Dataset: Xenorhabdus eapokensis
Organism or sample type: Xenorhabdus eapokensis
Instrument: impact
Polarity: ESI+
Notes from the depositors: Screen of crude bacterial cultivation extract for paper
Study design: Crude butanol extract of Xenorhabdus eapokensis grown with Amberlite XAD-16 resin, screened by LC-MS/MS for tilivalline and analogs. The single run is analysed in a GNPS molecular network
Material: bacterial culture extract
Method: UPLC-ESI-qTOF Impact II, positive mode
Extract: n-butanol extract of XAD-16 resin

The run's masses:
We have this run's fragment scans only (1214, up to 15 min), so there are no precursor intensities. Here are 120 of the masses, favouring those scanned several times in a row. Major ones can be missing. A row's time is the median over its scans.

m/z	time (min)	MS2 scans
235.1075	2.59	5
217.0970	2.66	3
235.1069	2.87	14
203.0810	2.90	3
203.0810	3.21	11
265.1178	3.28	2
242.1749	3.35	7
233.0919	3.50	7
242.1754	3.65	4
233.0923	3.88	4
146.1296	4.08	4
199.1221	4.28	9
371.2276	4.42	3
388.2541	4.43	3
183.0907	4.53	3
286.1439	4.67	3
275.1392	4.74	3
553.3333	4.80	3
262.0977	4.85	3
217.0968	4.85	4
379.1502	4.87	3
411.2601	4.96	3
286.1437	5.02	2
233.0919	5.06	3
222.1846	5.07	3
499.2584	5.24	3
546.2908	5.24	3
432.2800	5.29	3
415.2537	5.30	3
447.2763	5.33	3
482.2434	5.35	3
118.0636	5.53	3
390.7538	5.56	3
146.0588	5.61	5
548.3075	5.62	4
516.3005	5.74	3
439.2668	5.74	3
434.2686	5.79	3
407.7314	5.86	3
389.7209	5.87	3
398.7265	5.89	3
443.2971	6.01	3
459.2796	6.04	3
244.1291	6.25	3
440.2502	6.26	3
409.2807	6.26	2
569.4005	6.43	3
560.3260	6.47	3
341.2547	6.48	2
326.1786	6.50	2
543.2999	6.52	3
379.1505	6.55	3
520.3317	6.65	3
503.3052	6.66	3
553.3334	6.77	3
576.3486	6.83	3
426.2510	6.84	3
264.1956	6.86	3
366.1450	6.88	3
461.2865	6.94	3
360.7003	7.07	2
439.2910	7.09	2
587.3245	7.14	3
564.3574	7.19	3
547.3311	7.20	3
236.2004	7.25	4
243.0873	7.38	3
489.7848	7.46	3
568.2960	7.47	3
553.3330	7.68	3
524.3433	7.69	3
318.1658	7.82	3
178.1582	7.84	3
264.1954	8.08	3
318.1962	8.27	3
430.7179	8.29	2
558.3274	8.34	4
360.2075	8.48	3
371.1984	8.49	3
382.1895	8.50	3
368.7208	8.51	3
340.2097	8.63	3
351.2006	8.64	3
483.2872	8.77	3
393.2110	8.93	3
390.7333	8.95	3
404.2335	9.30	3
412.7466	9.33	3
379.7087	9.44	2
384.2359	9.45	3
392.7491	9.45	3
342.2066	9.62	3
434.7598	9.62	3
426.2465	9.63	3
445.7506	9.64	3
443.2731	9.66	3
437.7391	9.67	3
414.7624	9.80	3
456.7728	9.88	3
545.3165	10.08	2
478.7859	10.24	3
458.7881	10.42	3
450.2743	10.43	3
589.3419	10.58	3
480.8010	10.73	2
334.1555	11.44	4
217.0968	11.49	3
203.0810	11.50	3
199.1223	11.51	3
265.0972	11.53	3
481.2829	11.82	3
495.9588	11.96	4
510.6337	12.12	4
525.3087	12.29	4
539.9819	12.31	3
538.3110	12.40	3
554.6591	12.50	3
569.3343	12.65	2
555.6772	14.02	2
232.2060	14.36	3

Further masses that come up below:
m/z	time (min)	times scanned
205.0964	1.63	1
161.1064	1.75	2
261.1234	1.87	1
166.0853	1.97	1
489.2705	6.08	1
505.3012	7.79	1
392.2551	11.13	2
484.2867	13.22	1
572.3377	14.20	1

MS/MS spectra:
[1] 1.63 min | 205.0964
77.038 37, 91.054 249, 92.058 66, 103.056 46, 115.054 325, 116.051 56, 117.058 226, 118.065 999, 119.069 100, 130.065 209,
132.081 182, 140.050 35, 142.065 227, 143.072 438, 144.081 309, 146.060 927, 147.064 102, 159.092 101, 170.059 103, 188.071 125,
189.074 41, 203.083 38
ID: [M+H]+ of Tryptophan (C11H12N2O2); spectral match. NC(Cc1c[nH]c2ccccc12)C(=O)O. Compound class: Organoheterocyclic compounds / Indoles and derivatives.
Peak assignments: m/z 188.071 C11H10NO2+ loss of NH3 | m/z 170.059 C11H8NO+ loss of H2O + NH3 | m/z 159.092 C10H11N2+ tryptophan immonium | m/z 146.060 C9H8NO+ loss of C2H5NO | m/z 142.065 C10H8N+ loss of CH5NO2 | m/z 132.081 C9H10N+ (*Cc1c[nH]c2ccccc12) | m/z 130.065 C9H8N+ indolylmethyl (quinolinium) | m/z 118.065 C8H8N+ (*c1c[nH]c2ccccc12) | m/z 115.054 C9H7+ loss of C2H6N2O2 | m/z 91.054 C7H7+ loss of C4H6N2O2

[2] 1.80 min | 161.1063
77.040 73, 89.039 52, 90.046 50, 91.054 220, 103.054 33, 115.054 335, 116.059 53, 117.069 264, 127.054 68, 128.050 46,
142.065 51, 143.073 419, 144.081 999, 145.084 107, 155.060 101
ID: [M+H]+ of C10H12N2, probably Tryptamine, NCCc1c[nH]c2ccccc12. Likely class: Indoles and derivatives.
Chance of each structure for C10H12N2 [M+H]+: Tryptamine, NCCc1c[nH]c2ccccc12: 0.83 | other: 0.17
Peak assignments: m/z 117.069 C9H9+ loss of CH4N2 | m/z 115.054 C9H7+ loss of CH6N2 | m/z 91.054 C7H7+ loss of C3H6N2 | m/z 89.039 C7H5+ loss of C3H8N2 | m/z 77.040 C6H5+ phenyl

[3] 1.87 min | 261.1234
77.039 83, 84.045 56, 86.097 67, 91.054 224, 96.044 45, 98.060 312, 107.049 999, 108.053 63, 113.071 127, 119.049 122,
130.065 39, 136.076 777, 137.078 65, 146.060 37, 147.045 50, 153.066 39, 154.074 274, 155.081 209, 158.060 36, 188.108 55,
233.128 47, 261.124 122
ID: [M+H]+ of C14H16N2O3. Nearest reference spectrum cyclo(tyrosyl-prolyl), O=C1NC(Cc2ccc(O)cc2)C(=O)N2CCCC12; the fit is partial, so an isomer is as likely. (Organic acids and derivatives / Carboxylic acids and derivatives).
Peak assignments: m/z 261.124 precursor | m/z 233.128 C13H17N2O2+ loss of CO | m/z 188.108 C12H14NO+ loss of C2H3NO2 | m/z 155.081 C7H11N2O2+ loss of C7H6O | m/z 153.066 C7H9N2O2+ loss of C7H8O | m/z 147.045 C9H7O2+ loss of C5H10N2O | m/z 136.076 C8H10NO+ loss of C6H7NO2 | m/z 119.049 C8H7O+ loss of C6H10N2O2 | m/z 113.071 C5H9N2O+ loss of C9H8O2 | m/z 107.049 C7H7O+ loss of C7H10N2O2 | m/z 98.060 C5H8NO+ loss of C9H9NO2 | m/z 96.044 C5H6NO+ loss of C9H11NO2 | m/z 91.054 C7H7+ loss of C7H10N2O3 | m/z 77.039 C6H5+ loss of C8H12N2O3

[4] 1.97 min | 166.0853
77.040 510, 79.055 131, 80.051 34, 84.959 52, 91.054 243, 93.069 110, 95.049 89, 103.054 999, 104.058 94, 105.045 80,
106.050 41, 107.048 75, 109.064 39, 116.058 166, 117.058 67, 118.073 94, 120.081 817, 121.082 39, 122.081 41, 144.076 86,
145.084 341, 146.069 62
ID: Level 3: C9H11NO2 | [M+H]+ | Phenylalanine or isomer | NC(Cc1ccccc1)C(=O)O. (Carboxylic acids and derivatives).
Peak assignments: m/z 120.081 C8H10N+ loss of CH2O2 | m/z 107.048 C7H7O+ loss of C2H5NO | m/z 103.054 C8H7+ loss of CH5NO2 | m/z 93.069 C7H9+ loss of C2H3NO2 | m/z 91.054 C7H7+ loss of C2H5NO2 | m/z 79.055 C6H7+ loss of C3H5NO2 | m/z 77.040 C6H5+ loss of C3H7NO2

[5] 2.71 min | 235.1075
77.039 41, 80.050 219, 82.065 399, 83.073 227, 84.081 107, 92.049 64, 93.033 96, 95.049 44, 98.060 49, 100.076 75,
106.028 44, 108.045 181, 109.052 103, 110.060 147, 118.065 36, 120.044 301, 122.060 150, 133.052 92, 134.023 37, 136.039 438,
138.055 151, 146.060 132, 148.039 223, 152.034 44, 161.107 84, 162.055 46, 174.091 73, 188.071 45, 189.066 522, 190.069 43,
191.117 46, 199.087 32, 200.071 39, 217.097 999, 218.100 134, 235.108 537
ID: Ion C12H15N2O3+, likely [M+H]+ of C12H14N2O3; structure open.
Chance of each structure for C12H14N2O3 [M+H]+: Kleboxymycin, O=C1c2cccc(O)c2NC(O)C2CCCN12: 0.43 | other: 0.57
Peak assignments: m/z 235.108 precursor | m/z 217.097 C12H13N2O2+ loss of H2O | m/z 191.117 C11H15N2O+ loss of CO2 | m/z 189.066 C10H9N2O2+ loss of C2H6O | m/z 188.071 C11H10NO2+ loss of CH5NO | m/z 174.091 C11H12NO+ loss of CH3NO2 | m/z 162.055 C9H8NO2+ loss of C3H7NO | m/z 161.107 C10H13N2+ loss of C2H2O3 | m/z 152.034 C7H6NO3+ loss of C5H9N | m/z 148.039 C8H6NO2+ loss of C4H9NO | m/z 146.060 C9H8NO+ loss of C3H7NO2 | m/z 138.055 C7H8NO2+ loss of C5H7NO | m/z 136.039 C7H6NO2+ loss of C5H9NO | m/z 122.060 C7H8NO+ loss of C5H7NO2 | m/z 120.044 C7H6NO+ loss of C5H9NO2 | m/z 110.060 C6H8NO+ loss of C6H7NO2 | m/z 108.045 C6H6NO+ loss of C6H9NO2 | m/z 106.028 C6H4NO+ loss of C6H11NO2 | m/z 100.076 C5H10NO+ loss of C7H5NO2 | m/z 98.060 C5H8NO+ loss of C7H7NO2 | m/z 95.049 C6H7O+ loss of C6H8N2O2 | m/z 93.033 C6H5O+ loss of C6H10N2O2 | m/z 92.049 C6H6N+ loss of C6H9NO3 | m/z 84.081 C5H10N+ loss of C7H5NO3 | m/z 82.065 C5H8N+ loss of C7H7NO3 | m/z 80.050 C5H6N+ loss of C7H9NO3 | m/z 77.039 C6H5+ loss of C6H10N2O3

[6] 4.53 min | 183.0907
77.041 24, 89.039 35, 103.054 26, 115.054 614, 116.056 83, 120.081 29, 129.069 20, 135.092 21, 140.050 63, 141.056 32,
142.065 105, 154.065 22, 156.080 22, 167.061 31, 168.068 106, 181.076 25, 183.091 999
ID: C12H10N2, seen as [M+H]+. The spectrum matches Harman, Cc1nccc2c1[nH]c1ccccc12 (MSI level 2). (Alkaloids and derivatives > Harmala alkaloids).
Peak assignments: m/z 183.091 precursor | m/z 167.061 C11H7N2+ loss of CH4 | m/z 156.080 C11H10N+ loss of HCN | m/z 154.065 C11H8N+ loss of CH3N | m/z 142.065 C10H8N+ loss of C2H3N | m/z 140.050 C10H6N+ loss of C2H5N | m/z 129.069 C10H9+ loss of C2H2N2 | m/z 115.054 C9H7+ loss of C3H4N2

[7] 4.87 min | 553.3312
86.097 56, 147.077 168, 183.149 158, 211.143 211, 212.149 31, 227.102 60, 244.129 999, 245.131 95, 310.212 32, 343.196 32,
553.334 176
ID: Tentatively CC(C)CC(N)C(=O)N1CCCC1C(=O)NC(C(=O)N1CCCC1C(=O)NC(CCC(N)=O)C(=O)O)C(C)C or a related isomer (C26H44N6O7, [M+H]+).
Peak assignments: m/z 553.334 precursor | m/z 244.129 C10H18N3O4+ | m/z 211.143 C11H19N2O2+ | m/z 183.149 C10H19N2O+ | m/z 147.077 C5H11N2O3+ | m/z 86.097 C5H12N+

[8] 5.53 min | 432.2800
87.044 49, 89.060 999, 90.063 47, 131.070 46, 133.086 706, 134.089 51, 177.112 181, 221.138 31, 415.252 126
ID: [M+NH4]+ of C18H38O10, probably Nonaethylene glycol, OCCOCCOCCOCCOCCOCCOCCOCCOCCO. Likely class: Organooxygen compounds.
Chance of each structure for C18H38O10 [M+NH4]+: Nonaethylene glycol, OCCOCCOCCOCCOCCOCCOCCOCCOCCO: 0.88 | other: 0.12
Peak assignments: m/z 415.252 C18H39O10+ loss of NH3 | m/z 89.060 C4H9O2+ (*CCOCCO) | m/z 87.044 C4H7O2+

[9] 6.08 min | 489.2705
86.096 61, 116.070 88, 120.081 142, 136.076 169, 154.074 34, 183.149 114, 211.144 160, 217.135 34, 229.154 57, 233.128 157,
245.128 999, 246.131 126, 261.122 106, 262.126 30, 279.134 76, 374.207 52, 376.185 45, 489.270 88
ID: Tentatively CC(C)CC(N)C(=O)N1CCCC1C(=O)NC(Cc1ccc(O)cc1)C(=O)N1CCCC1C(=O)O or a related isomer (C25H36N4O6, [M+H]+). Likely class: Polypeptides.
Chance of each structure for C25H36N4O6 [M+H]+: CC(C)CC(N)C(=O)N1CCCC1C(=O)NC(Cc1ccc(O)cc1)C(=O)N1CCCC1C(=O)O: 0.18 | CCC(C)C(N)C(=O)N1CCCC1C(=O)NC(Cc1ccc(O)cc1)C(=O)N1CCCC1C(=O)O (in silico): 0.04 | other: 0.78
Peak assignments: m/z 489.270 precursor | m/z 376.185 C19H26N3O5+ loss of C6H11NO | m/z 374.207 C20H28N3O4+ loss of C5H9NO2 | m/z 279.134 C14H19N2O4+ | m/z 261.122 C14H17N2O3+ | m/z 245.128 C14H17N2O2+ | m/z 233.128 C13H17N2O2+ | m/z 229.154 C11H21N2O3+ | m/z 211.144 C11H19N2O2+ | m/z 183.149 C10H19N2O+ | m/z 136.076 C8H10NO+ | m/z 120.081 C8H10N+ | m/z 116.070 C5H10NO2+ | m/z 86.096 C5H12N+

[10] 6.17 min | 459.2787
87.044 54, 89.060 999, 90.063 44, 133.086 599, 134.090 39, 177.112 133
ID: Formula C20H42O11, ion [M+H]+. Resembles decaethylene glycol (OCCOCCOCCOCCOCCOCCOCCOCCOCCOCCO) but not peak for peak; possibly an isomer. Belongs to Organic oxygen compounds > Organooxygen compounds.
Peak assignments: m/z 89.060 C4H9O2+ | m/z 87.044 C4H7O2+

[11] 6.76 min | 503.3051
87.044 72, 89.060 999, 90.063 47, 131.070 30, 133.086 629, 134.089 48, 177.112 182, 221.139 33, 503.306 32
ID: Level 2: undecaethylene glycol | C22H46O12 | [M+H]+ | OCCOCCOCCOCCOCCOCCOCCOCCOCCOCCOCCO. Belongs to Organic oxygen compounds > Organooxygen compounds.
Peak assignments: m/z 503.306 precursor | m/z 221.139 C10H21O5+ (*CCOCCOCCOCCOCCO) | m/z 89.060 C4H9O2+ (*CCOCCO) | m/z 87.044 C4H7O2+

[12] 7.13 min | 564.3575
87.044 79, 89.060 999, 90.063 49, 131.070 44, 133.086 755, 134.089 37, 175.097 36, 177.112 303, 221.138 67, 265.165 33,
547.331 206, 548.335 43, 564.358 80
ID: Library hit: dodecaethylene glycol; C24H50O13; [M+NH4]+; OCCOCCOCCOCCOCCOCCOCCOCCOCCOCCOCCOCCO. Class: Organic oxygen compounds / Organooxygen compounds.
Peak assignments: m/z 564.358 precursor | m/z 547.331 C24H51O13+ loss of NH3 | m/z 265.165 C12H25O6+ (*CCOCCOCCOCCOCCOCCO) | m/z 221.138 C10H21O5+ (*CCOCCOCCOCCOCCO) | m/z 175.097 C8H15O4+ | m/z 89.060 C4H9O2+ (*CCOCCO) | m/z 87.044 C4H7O2+

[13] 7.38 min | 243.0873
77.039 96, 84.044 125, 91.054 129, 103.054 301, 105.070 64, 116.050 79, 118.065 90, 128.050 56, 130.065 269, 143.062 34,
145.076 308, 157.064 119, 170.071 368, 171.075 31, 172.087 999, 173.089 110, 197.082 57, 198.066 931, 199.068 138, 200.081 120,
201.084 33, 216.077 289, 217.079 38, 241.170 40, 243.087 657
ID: lumichrome, C12H10N4O2, [M+H]+, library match (level 2). SMILES Cc1cc2nc3[nH]c(=O)[nH]c(=O)c3nc2cc1C. (Organoheterocyclic compounds / Pteridines and derivatives).
Peak assignments: m/z 243.087 precursor | m/z 216.077 C11H10N3O2+ loss of HCN | m/z 200.081 C11H10N3O+ loss of HNCO | m/z 198.066 C11H8N3O+ loss of CH3NO | m/z 197.082 C11H9N4+ loss of CH2O2 | m/z 172.087 C10H10N3+ loss of C2HNO2 | m/z 170.071 C10H8N3+ loss of C2H3NO2 | m/z 145.076 C9H9N2+ loss of C3H2N2O2 | m/z 143.062 C9H7N2+ loss of C3H4N2O2 | m/z 130.065 C9H8N+ loss of C3H3N3O2 | m/z 128.050 C9H6N+ loss of C3H5N3O2 | m/z 118.065 C8H8N+ loss of C4H3N3O2 | m/z 116.050 C8H6N+ loss of C4H5N3O2 | m/z 103.054 C8H7+ loss of C4H4N4O2 | m/z 91.054 C7H7+ loss of C5H4N4O2 | m/z 77.039 C6H5+ phenyl

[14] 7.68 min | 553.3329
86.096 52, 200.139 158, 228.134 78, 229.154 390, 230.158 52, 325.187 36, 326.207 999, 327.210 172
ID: Tentatively CCC(C)C(NC(=O)C(N)CC(N)=O)C(=O)N1CCCC1C(=O)N1CCCC1C(=O)NC(CC(C)C)C(=O)O or a related isomer (C26H44N6O7, [M+H]+). Likely class: Polypeptides.
Peak assignments: m/z 326.207 C16H28N3O4+ | m/z 229.154 C11H21N2O3+ | m/z 228.134 C10H18N3O3+ | m/z 200.139 C9H18N3O2+ | m/z 86.096 C5H12N+

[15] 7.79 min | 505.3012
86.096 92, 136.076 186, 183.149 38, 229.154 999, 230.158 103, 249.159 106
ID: Tentatively CCC(C)C(NC(=O)C1CCCN1C(=O)C(NC(=O)C(N)Cc1ccc(O)cc1)C(C)CC)C(=O)O or a related isomer (C26H40N4O6, [M+H]+). Likely class: Polypeptides.
Chance of each structure for C26H40N4O6 [M+H]+: CCC(C)C(NC(=O)C1CCCN1C(=O)C(NC(=O)C(N)Cc1ccc(O)cc1)C(C)CC)C(=O)O: 0.38 | CCC(C)C(NC(=O)C1CCCN1C(=O)C(CC(C)C)NC(=O)C(N)Cc1ccc(O)cc1)C(=O)O (in silico): 0.03 | CCC(C)C(NC(=O)C(N)Cc1ccc(O)cc1)C(=O)N1CCCC1C(=O)NC(CC(C)C)C(=O)O (in silico): 0.03 | other: 0.56
Peak assignments: m/z 249.159 C14H21N2O2+ | m/z 229.154 C11H21N2O3+ | m/z 136.076 C8H10NO+ | m/z 86.096 C5H12N+

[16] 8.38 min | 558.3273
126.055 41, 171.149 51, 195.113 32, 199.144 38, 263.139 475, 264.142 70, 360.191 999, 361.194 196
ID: [M+H]+ of C29H43N5O6; probably CC(C)C(N)C(=O)NC(C(=O)N1CCCC1C(=O)N1CCCC1C(=O)NC(Cc1ccccc1)C(=O)O)C(C)C or a near isomer. Likely class: Polypeptides.
Peak assignments: m/z 360.191 C19H26N3O4+ loss of C10H18N2O2 | m/z 263.139 C14H19N2O3+ | m/z 171.149 C9H19N2O+ | m/z 126.055 C6H8NO2+

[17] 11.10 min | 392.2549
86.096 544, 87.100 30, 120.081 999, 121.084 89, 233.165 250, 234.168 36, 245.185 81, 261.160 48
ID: Tentatively Phe-Ile-Leu, CCC(C)C(NC(=O)C(N)Cc1ccccc1)C(=O)NC(CC(C)C)C(=O)O or a related isomer (C21H33N3O4, [M+H]+). Likely class: Polypeptides.
Peak assignments: m/z 261.160 C15H21N2O2+ loss of C6H13NO2 | m/z 245.185 C12H25N2O3+ loss of C9H9NO | m/z 233.165 C14H21N2O+ loss of C7H13NO3 | m/z 120.081 C8H10N+ | m/z 86.096 C5H12N+

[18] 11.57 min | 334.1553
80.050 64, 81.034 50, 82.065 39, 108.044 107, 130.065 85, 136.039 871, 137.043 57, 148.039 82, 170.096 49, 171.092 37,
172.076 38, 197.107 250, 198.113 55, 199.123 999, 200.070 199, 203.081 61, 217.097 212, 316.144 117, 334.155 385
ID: C20H19N3O2, [M+H]+: Tilivalline or an isomer (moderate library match). O=C1c2cccc(O)c2NC(c2c[nH]c3ccccc23)C2CCCN12. Belongs to Benzodiazepines.
Peak assignments: m/z 334.155 precursor | m/z 316.144 C20H18N3O+ loss of H2O | m/z 217.097 C12H13N2O2+ loss of C8H7N | m/z 203.081 C11H11N2O2+ loss of C9H9N | m/z 200.070 C12H10NO2+ loss of C8H10N2 | m/z 199.123 C13H15N2+ loss of C7H5NO2 | m/z 197.107 C13H13N2+ loss of C7H7NO2 | m/z 171.092 C11H11N2+ loss of C9H9NO2 | m/z 170.096 C12H12N+ loss of C8H8N2O2 | m/z 148.039 C8H6NO2+ loss of C12H14N2 | m/z 136.039 C7H6NO2+ loss of C13H14N2 | m/z 130.065 C9H8N+ | m/z 108.044 C6H6NO+

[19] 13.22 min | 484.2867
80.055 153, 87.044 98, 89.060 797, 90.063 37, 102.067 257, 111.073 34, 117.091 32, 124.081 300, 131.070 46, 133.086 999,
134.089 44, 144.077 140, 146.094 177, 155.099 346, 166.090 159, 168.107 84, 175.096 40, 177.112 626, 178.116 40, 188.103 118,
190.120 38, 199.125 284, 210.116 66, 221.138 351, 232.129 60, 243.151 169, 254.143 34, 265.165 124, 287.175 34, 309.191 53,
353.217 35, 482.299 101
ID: [M+H]+ of C20H41N3O10, probably [N-]=[N+]=NCCOCCOCCOCCOCCOCCOCCOCCOCCOCCO.
Chance of each structure for C20H41N3O10 [M+H]+: [N-]=[N+]=NCCOCCOCCOCCOCCOCCOCCOCCOCCOCCO: 0.74 | other: 0.26
Peak assignments: m/z 309.191 C14H29O7+ (*CCOCCOCCOCCOCCOCCOCCO) | m/z 265.165 C12H25O6+ (*CCOCCOCCOCCOCCOCCO) | m/z 243.151 C15H19N2O+ | m/z 232.129 C9H18N3O4+ (*COCCOCCOCCOCCN=[N+]=[N-]) | m/z 221.138 C10H21O5+ (*CCOCCOCCOCCOCCO) | m/z 188.103 C7H14N3O3+ (*COCCOCCOCCN=[N+]=[N-]) | m/z 89.060 C4H9O2+ (*CCOCCO) | m/z 87.044 C4H7O2+

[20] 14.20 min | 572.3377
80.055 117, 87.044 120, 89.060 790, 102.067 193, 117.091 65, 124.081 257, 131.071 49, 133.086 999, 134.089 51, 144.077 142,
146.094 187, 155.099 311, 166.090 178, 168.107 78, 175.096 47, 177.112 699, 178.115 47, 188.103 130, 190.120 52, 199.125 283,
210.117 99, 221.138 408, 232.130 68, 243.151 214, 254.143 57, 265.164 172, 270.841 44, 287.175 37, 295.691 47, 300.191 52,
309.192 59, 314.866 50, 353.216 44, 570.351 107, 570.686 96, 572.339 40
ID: [M+H]+ of C24H49N3O12; best candidate, uncertain: [N-]=[N+]=NCCOCCOCCOCCOCCOCCOCCOCCOCCOCCOCCOCCO.
Chance of each structure for C24H49N3O12 [M+H]+: [N-]=[N+]=NCCOCCOCCOCCOCCOCCOCCOCCOCCOCCOCCOCCO: 0.69 | other: 0.31
Peak assignments: m/z 572.339 precursor | m/z 353.216 C16H33O8+ | m/z 309.192 C14H29O7+ | m/z 300.191 C14H26N3O4+ | m/z 265.164 C12H25O6+ | m/z 243.151 C15H19N2O+ | m/z 232.130 C9H18N3O4+ | m/z 221.138 C10H21O5+ | m/z 188.103 C7H14N3O3+ | m/z 175.096 C8H15O4+ | m/z 117.091 C6H13O2+ | m/z 89.060 C4H9O2+ | m/z 87.044 C4H7O2+

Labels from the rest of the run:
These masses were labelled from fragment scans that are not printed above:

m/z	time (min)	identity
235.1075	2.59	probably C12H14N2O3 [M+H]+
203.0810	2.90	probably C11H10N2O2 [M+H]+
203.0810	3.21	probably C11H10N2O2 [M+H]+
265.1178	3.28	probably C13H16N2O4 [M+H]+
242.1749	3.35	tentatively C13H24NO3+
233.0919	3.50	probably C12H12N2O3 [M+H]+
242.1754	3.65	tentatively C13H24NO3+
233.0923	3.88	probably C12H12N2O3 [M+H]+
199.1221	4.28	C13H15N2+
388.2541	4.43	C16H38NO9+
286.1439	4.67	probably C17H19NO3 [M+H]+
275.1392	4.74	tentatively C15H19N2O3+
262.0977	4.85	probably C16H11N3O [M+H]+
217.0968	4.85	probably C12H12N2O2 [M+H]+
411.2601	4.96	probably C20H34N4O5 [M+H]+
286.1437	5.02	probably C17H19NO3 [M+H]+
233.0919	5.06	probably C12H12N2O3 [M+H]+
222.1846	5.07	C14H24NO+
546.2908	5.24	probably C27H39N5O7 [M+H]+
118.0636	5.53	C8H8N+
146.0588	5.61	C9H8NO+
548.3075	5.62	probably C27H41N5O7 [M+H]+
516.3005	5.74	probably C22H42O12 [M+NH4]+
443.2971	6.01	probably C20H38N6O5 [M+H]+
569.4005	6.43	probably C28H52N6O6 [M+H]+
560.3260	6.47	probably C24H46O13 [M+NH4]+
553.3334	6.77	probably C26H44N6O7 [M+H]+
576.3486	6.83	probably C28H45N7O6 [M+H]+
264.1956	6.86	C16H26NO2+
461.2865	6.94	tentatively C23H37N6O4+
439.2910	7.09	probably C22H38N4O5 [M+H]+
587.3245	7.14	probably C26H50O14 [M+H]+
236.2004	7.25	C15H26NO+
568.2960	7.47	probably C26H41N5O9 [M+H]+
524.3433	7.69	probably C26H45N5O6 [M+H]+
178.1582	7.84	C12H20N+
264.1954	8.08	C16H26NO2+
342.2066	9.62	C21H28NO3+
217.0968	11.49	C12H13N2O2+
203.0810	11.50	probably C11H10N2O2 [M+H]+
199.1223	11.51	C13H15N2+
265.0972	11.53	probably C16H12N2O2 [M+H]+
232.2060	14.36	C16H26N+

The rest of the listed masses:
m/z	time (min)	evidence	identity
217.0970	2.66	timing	probably [M+H-H2O]+ of the molecule that gives 235.1075 (C12H14N2O3)
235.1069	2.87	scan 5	probably C12H14N2O3 [M+H]+
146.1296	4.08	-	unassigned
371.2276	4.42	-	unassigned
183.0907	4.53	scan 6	putatively Harman, C12H10N2 [M+H]+
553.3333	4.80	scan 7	tentatively CC(C)CC(N)C(=O)N1CCCC1C(=O)NC(C(=O)N1CCCC1C(=O)NC(CCC(N)=O)C(=O)O)C(C)C or an isomer, C26H44N6O7 [M+H]+
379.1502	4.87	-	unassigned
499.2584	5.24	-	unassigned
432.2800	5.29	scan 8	likely Nonaethylene glycol, C18H38O10 [M+NH4]+, usually a lab contaminant
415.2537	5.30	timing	probably [M+H]+ of the molecule that gives 432.2800 (likely Nonaethylene glycol), usually a lab contaminant
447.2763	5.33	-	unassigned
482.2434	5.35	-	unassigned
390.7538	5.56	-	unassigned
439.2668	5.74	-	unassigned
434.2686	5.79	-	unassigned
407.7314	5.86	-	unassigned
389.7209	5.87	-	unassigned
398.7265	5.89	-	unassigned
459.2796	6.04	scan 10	tentatively decaethylene glycol or an isomer, C20H42O11 [M+H]+, usually a lab contaminant
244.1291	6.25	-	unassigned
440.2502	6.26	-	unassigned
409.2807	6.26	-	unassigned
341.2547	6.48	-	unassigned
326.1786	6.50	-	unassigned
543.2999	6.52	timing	probably [M+H]+ of the molecule that gives 560.3260 (C24H46O13)
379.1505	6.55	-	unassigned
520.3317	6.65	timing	probably [M+NH4]+ of the molecule that gives 503.3052 (putatively undecaethylene glycol), usually a lab contaminant
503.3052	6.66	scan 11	putatively undecaethylene glycol, C22H46O12 [M+H]+, usually a lab contaminant
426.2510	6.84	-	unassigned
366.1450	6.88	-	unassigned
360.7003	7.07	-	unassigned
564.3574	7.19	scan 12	putatively dodecaethylene glycol, C24H50O13 [M+NH4]+, usually a lab contaminant
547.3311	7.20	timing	probably [M+H]+ of the molecule that gives 564.3574 (putatively dodecaethylene glycol), usually a lab contaminant
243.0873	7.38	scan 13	putatively lumichrome, C12H10N4O2 [M+H]+
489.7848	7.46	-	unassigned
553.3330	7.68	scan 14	tentatively CCC(C)C(NC(=O)C(N)CC(N)=O)C(=O)N1CCCC1C(=O)N1CCCC1C(=O)NC(CC(C)C)C(=O)O or an isomer, C26H44N6O7 [M+H]+
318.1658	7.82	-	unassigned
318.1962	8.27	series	probably an ethoxylated polymer, in a series with steps of C2H4O
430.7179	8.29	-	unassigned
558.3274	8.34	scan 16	likely CC(C)C(N)C(=O)NC(C(=O)N1CCCC1C(=O)N1CCCC1C(=O)NC(Cc1ccccc1)C(=O)O)C(C)C or an isomer, C29H43N5O6 [M+H]+
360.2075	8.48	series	probably an ethoxylated polymer, in a series with steps of C2H4O
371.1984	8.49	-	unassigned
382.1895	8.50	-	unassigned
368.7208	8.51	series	probably an ethoxylated polymer, in a series with steps of C2H4O
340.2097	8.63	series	probably an ethoxylated polymer, in a series with steps of C2H4O
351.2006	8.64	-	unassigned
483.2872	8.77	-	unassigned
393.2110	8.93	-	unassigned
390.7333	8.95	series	probably an ethoxylated polymer, in a series with steps of C2H4O
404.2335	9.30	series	probably an ethoxylated polymer, in a series with steps of C2H4O
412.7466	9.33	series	probably an ethoxylated polymer, in a series with steps of C2H4O
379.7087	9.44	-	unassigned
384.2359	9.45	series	probably an ethoxylated polymer, in a series with steps of C2H4O
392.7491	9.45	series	probably an ethoxylated polymer, in a series with steps of C2H4O
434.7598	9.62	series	probably an ethoxylated polymer, in a series with steps of C2H4O
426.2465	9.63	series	probably an ethoxylated polymer, in a series with steps of C2H4O
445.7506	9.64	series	probably an ethoxylated polymer, in a series with steps of C2H4O
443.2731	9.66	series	probably an ethoxylated polymer, in a series with steps of C2H4O
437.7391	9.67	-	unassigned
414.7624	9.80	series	probably an ethoxylated polymer, in a series with steps of C2H4O
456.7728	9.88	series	probably an ethoxylated polymer, in a series with steps of C2H4O
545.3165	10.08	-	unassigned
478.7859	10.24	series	probably an ethoxylated polymer, in a series with steps of C2H4O
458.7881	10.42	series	probably an ethoxylated polymer, in a series with steps of C2H4O
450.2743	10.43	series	probably an ethoxylated polymer, in a series with steps of C2H4O
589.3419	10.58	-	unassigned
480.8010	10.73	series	probably an ethoxylated polymer, in a series with steps of C2H4O
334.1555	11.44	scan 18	tentatively Tilivalline or an isomer, C20H19N3O2 [M+H]+
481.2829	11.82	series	probably an ethoxylated polymer, in a series with steps of C2H4O
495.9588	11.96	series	probably an ethoxylated polymer, in a series with steps of C2H4O
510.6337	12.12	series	probably an ethoxylated polymer, in a series with steps of C2H4O
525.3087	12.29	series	probably an ethoxylated polymer, in a series with steps of C2H4O
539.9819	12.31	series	probably an ethoxylated polymer, in a series with steps of C2H4O
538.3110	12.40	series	probably an ethoxylated polymer, in a series with steps of C2H4O
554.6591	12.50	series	probably an ethoxylated polymer, in a series with steps of C2H4O
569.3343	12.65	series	probably an ethoxylated polymer, in a series with steps of C2H4O
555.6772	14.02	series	probably an ethoxylated polymer, in a series with steps of C2H4O
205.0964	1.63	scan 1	putatively Tryptophan, C11H12N2O2 [M+H]+
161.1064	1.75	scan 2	likely Tryptamine, C10H12N2 [M+H]+
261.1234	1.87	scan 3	tentatively cyclo(tyrosyl-prolyl) or an isomer, C14H16N2O3 [M+H]+
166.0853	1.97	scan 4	tentatively Phenylalanine or an isomer, C9H11NO2 [M+H]+
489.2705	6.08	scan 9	tentatively CC(C)CC(N)C(=O)N1CCCC1C(=O)NC(Cc1ccc(O)cc1)C(=O)N1CCCC1C(=O)O or an isomer, C25H36N4O6 [M+H]+
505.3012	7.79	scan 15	tentatively CCC(C)C(NC(=O)C1CCCN1C(=O)C(NC(=O)C(N)Cc1ccc(O)cc1)C(C)CC)C(=O)O or an isomer, C26H40N4O6 [M+H]+
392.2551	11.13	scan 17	tentatively Phe-Ile-Leu or an isomer, C21H33N3O4 [M+H]+
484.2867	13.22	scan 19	likely [N-]=[N+]=NCCOCCOCCOCCOCCOCCOCCOCCOCCOCCO, C20H41N3O10 [M+H]+, usually a lab contaminant
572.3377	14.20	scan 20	tentatively [N-]=[N+]=NCCOCCOCCOCCOCCOCCOCCOCCOCCOCCOCCOCCO, C24H49N3O12 [M+H]+, usually a lab contaminant

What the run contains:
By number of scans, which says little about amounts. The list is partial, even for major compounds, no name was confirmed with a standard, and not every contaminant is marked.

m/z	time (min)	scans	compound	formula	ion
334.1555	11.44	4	tentatively Tilivalline or an isomer	C20H19N3O2	[M+H]+
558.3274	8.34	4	likely CC(C)C(N)C(=O)NC(C(=O)N1CCCC1C(=O)N1CCCC1C(=O)NC(Cc1ccccc1)C(=O)O)C(C)C or an isomer	C29H43N5O6	[M+H]+
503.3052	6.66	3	putatively undecaethylene glycol, usually a lab contaminant	C22H46O12	[M+H]+
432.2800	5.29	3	likely Nonaethylene glycol, usually a lab contaminant	C18H38O10	[M+NH4]+
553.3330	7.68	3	tentatively CCC(C)C(NC(=O)C(N)CC(N)=O)C(=O)N1CCCC1C(=O)N1CCCC1C(=O)NC(CC(C)C)C(=O)O or an isomer	C26H44N6O7	[M+H]+
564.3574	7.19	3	putatively dodecaethylene glycol, usually a lab contaminant	C24H50O13	[M+NH4]+
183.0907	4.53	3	putatively Harman	C12H10N2	[M+H]+
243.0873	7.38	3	putatively lumichrome	C12H10N4O2	[M+H]+
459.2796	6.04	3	tentatively decaethylene glycol or an isomer, usually a lab contaminant	C20H42O11	[M+H]+
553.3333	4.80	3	tentatively CC(C)CC(N)C(=O)N1CCCC1C(=O)NC(C(=O)N1CCCC1C(=O)NC(CCC(N)=O)C(=O)O)C(C)C or an isomer	C26H44N6O7	[M+H]+
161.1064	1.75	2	likely Tryptamine	C10H12N2	[M+H]+
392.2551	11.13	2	tentatively Phe-Ile-Leu or an isomer	C21H33N3O4	[M+H]+
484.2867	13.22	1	likely [N-]=[N+]=NCCOCCOCCOCCOCCOCCOCCOCCOCCOCCO, usually a lab contaminant	C20H41N3O10	[M+H]+
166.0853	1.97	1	tentatively Phenylalanine or an isomer	C9H11NO2	[M+H]+
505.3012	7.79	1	tentatively CCC(C)C(NC(=O)C1CCCN1C(=O)C(NC(=O)C(N)Cc1ccc(O)cc1)C(C)CC)C(=O)O or an isomer	C26H40N4O6	[M+H]+
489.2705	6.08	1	tentatively CC(C)CC(N)C(=O)N1CCCC1C(=O)NC(Cc1ccc(O)cc1)C(=O)N1CCCC1C(=O)O or an isomer	C25H36N4O6	[M+H]+
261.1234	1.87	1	tentatively cyclo(tyrosyl-prolyl) or an isomer	C14H16N2O3	[M+H]+
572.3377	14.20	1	tentatively [N-]=[N+]=NCCOCCOCCOCCOCCOCCOCCOCCOCCOCCOCCOCCO, usually a lab contaminant	C24H49N3O12	[M+H]+
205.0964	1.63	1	putatively Tryptophan	C11H12N2O2	[M+H]+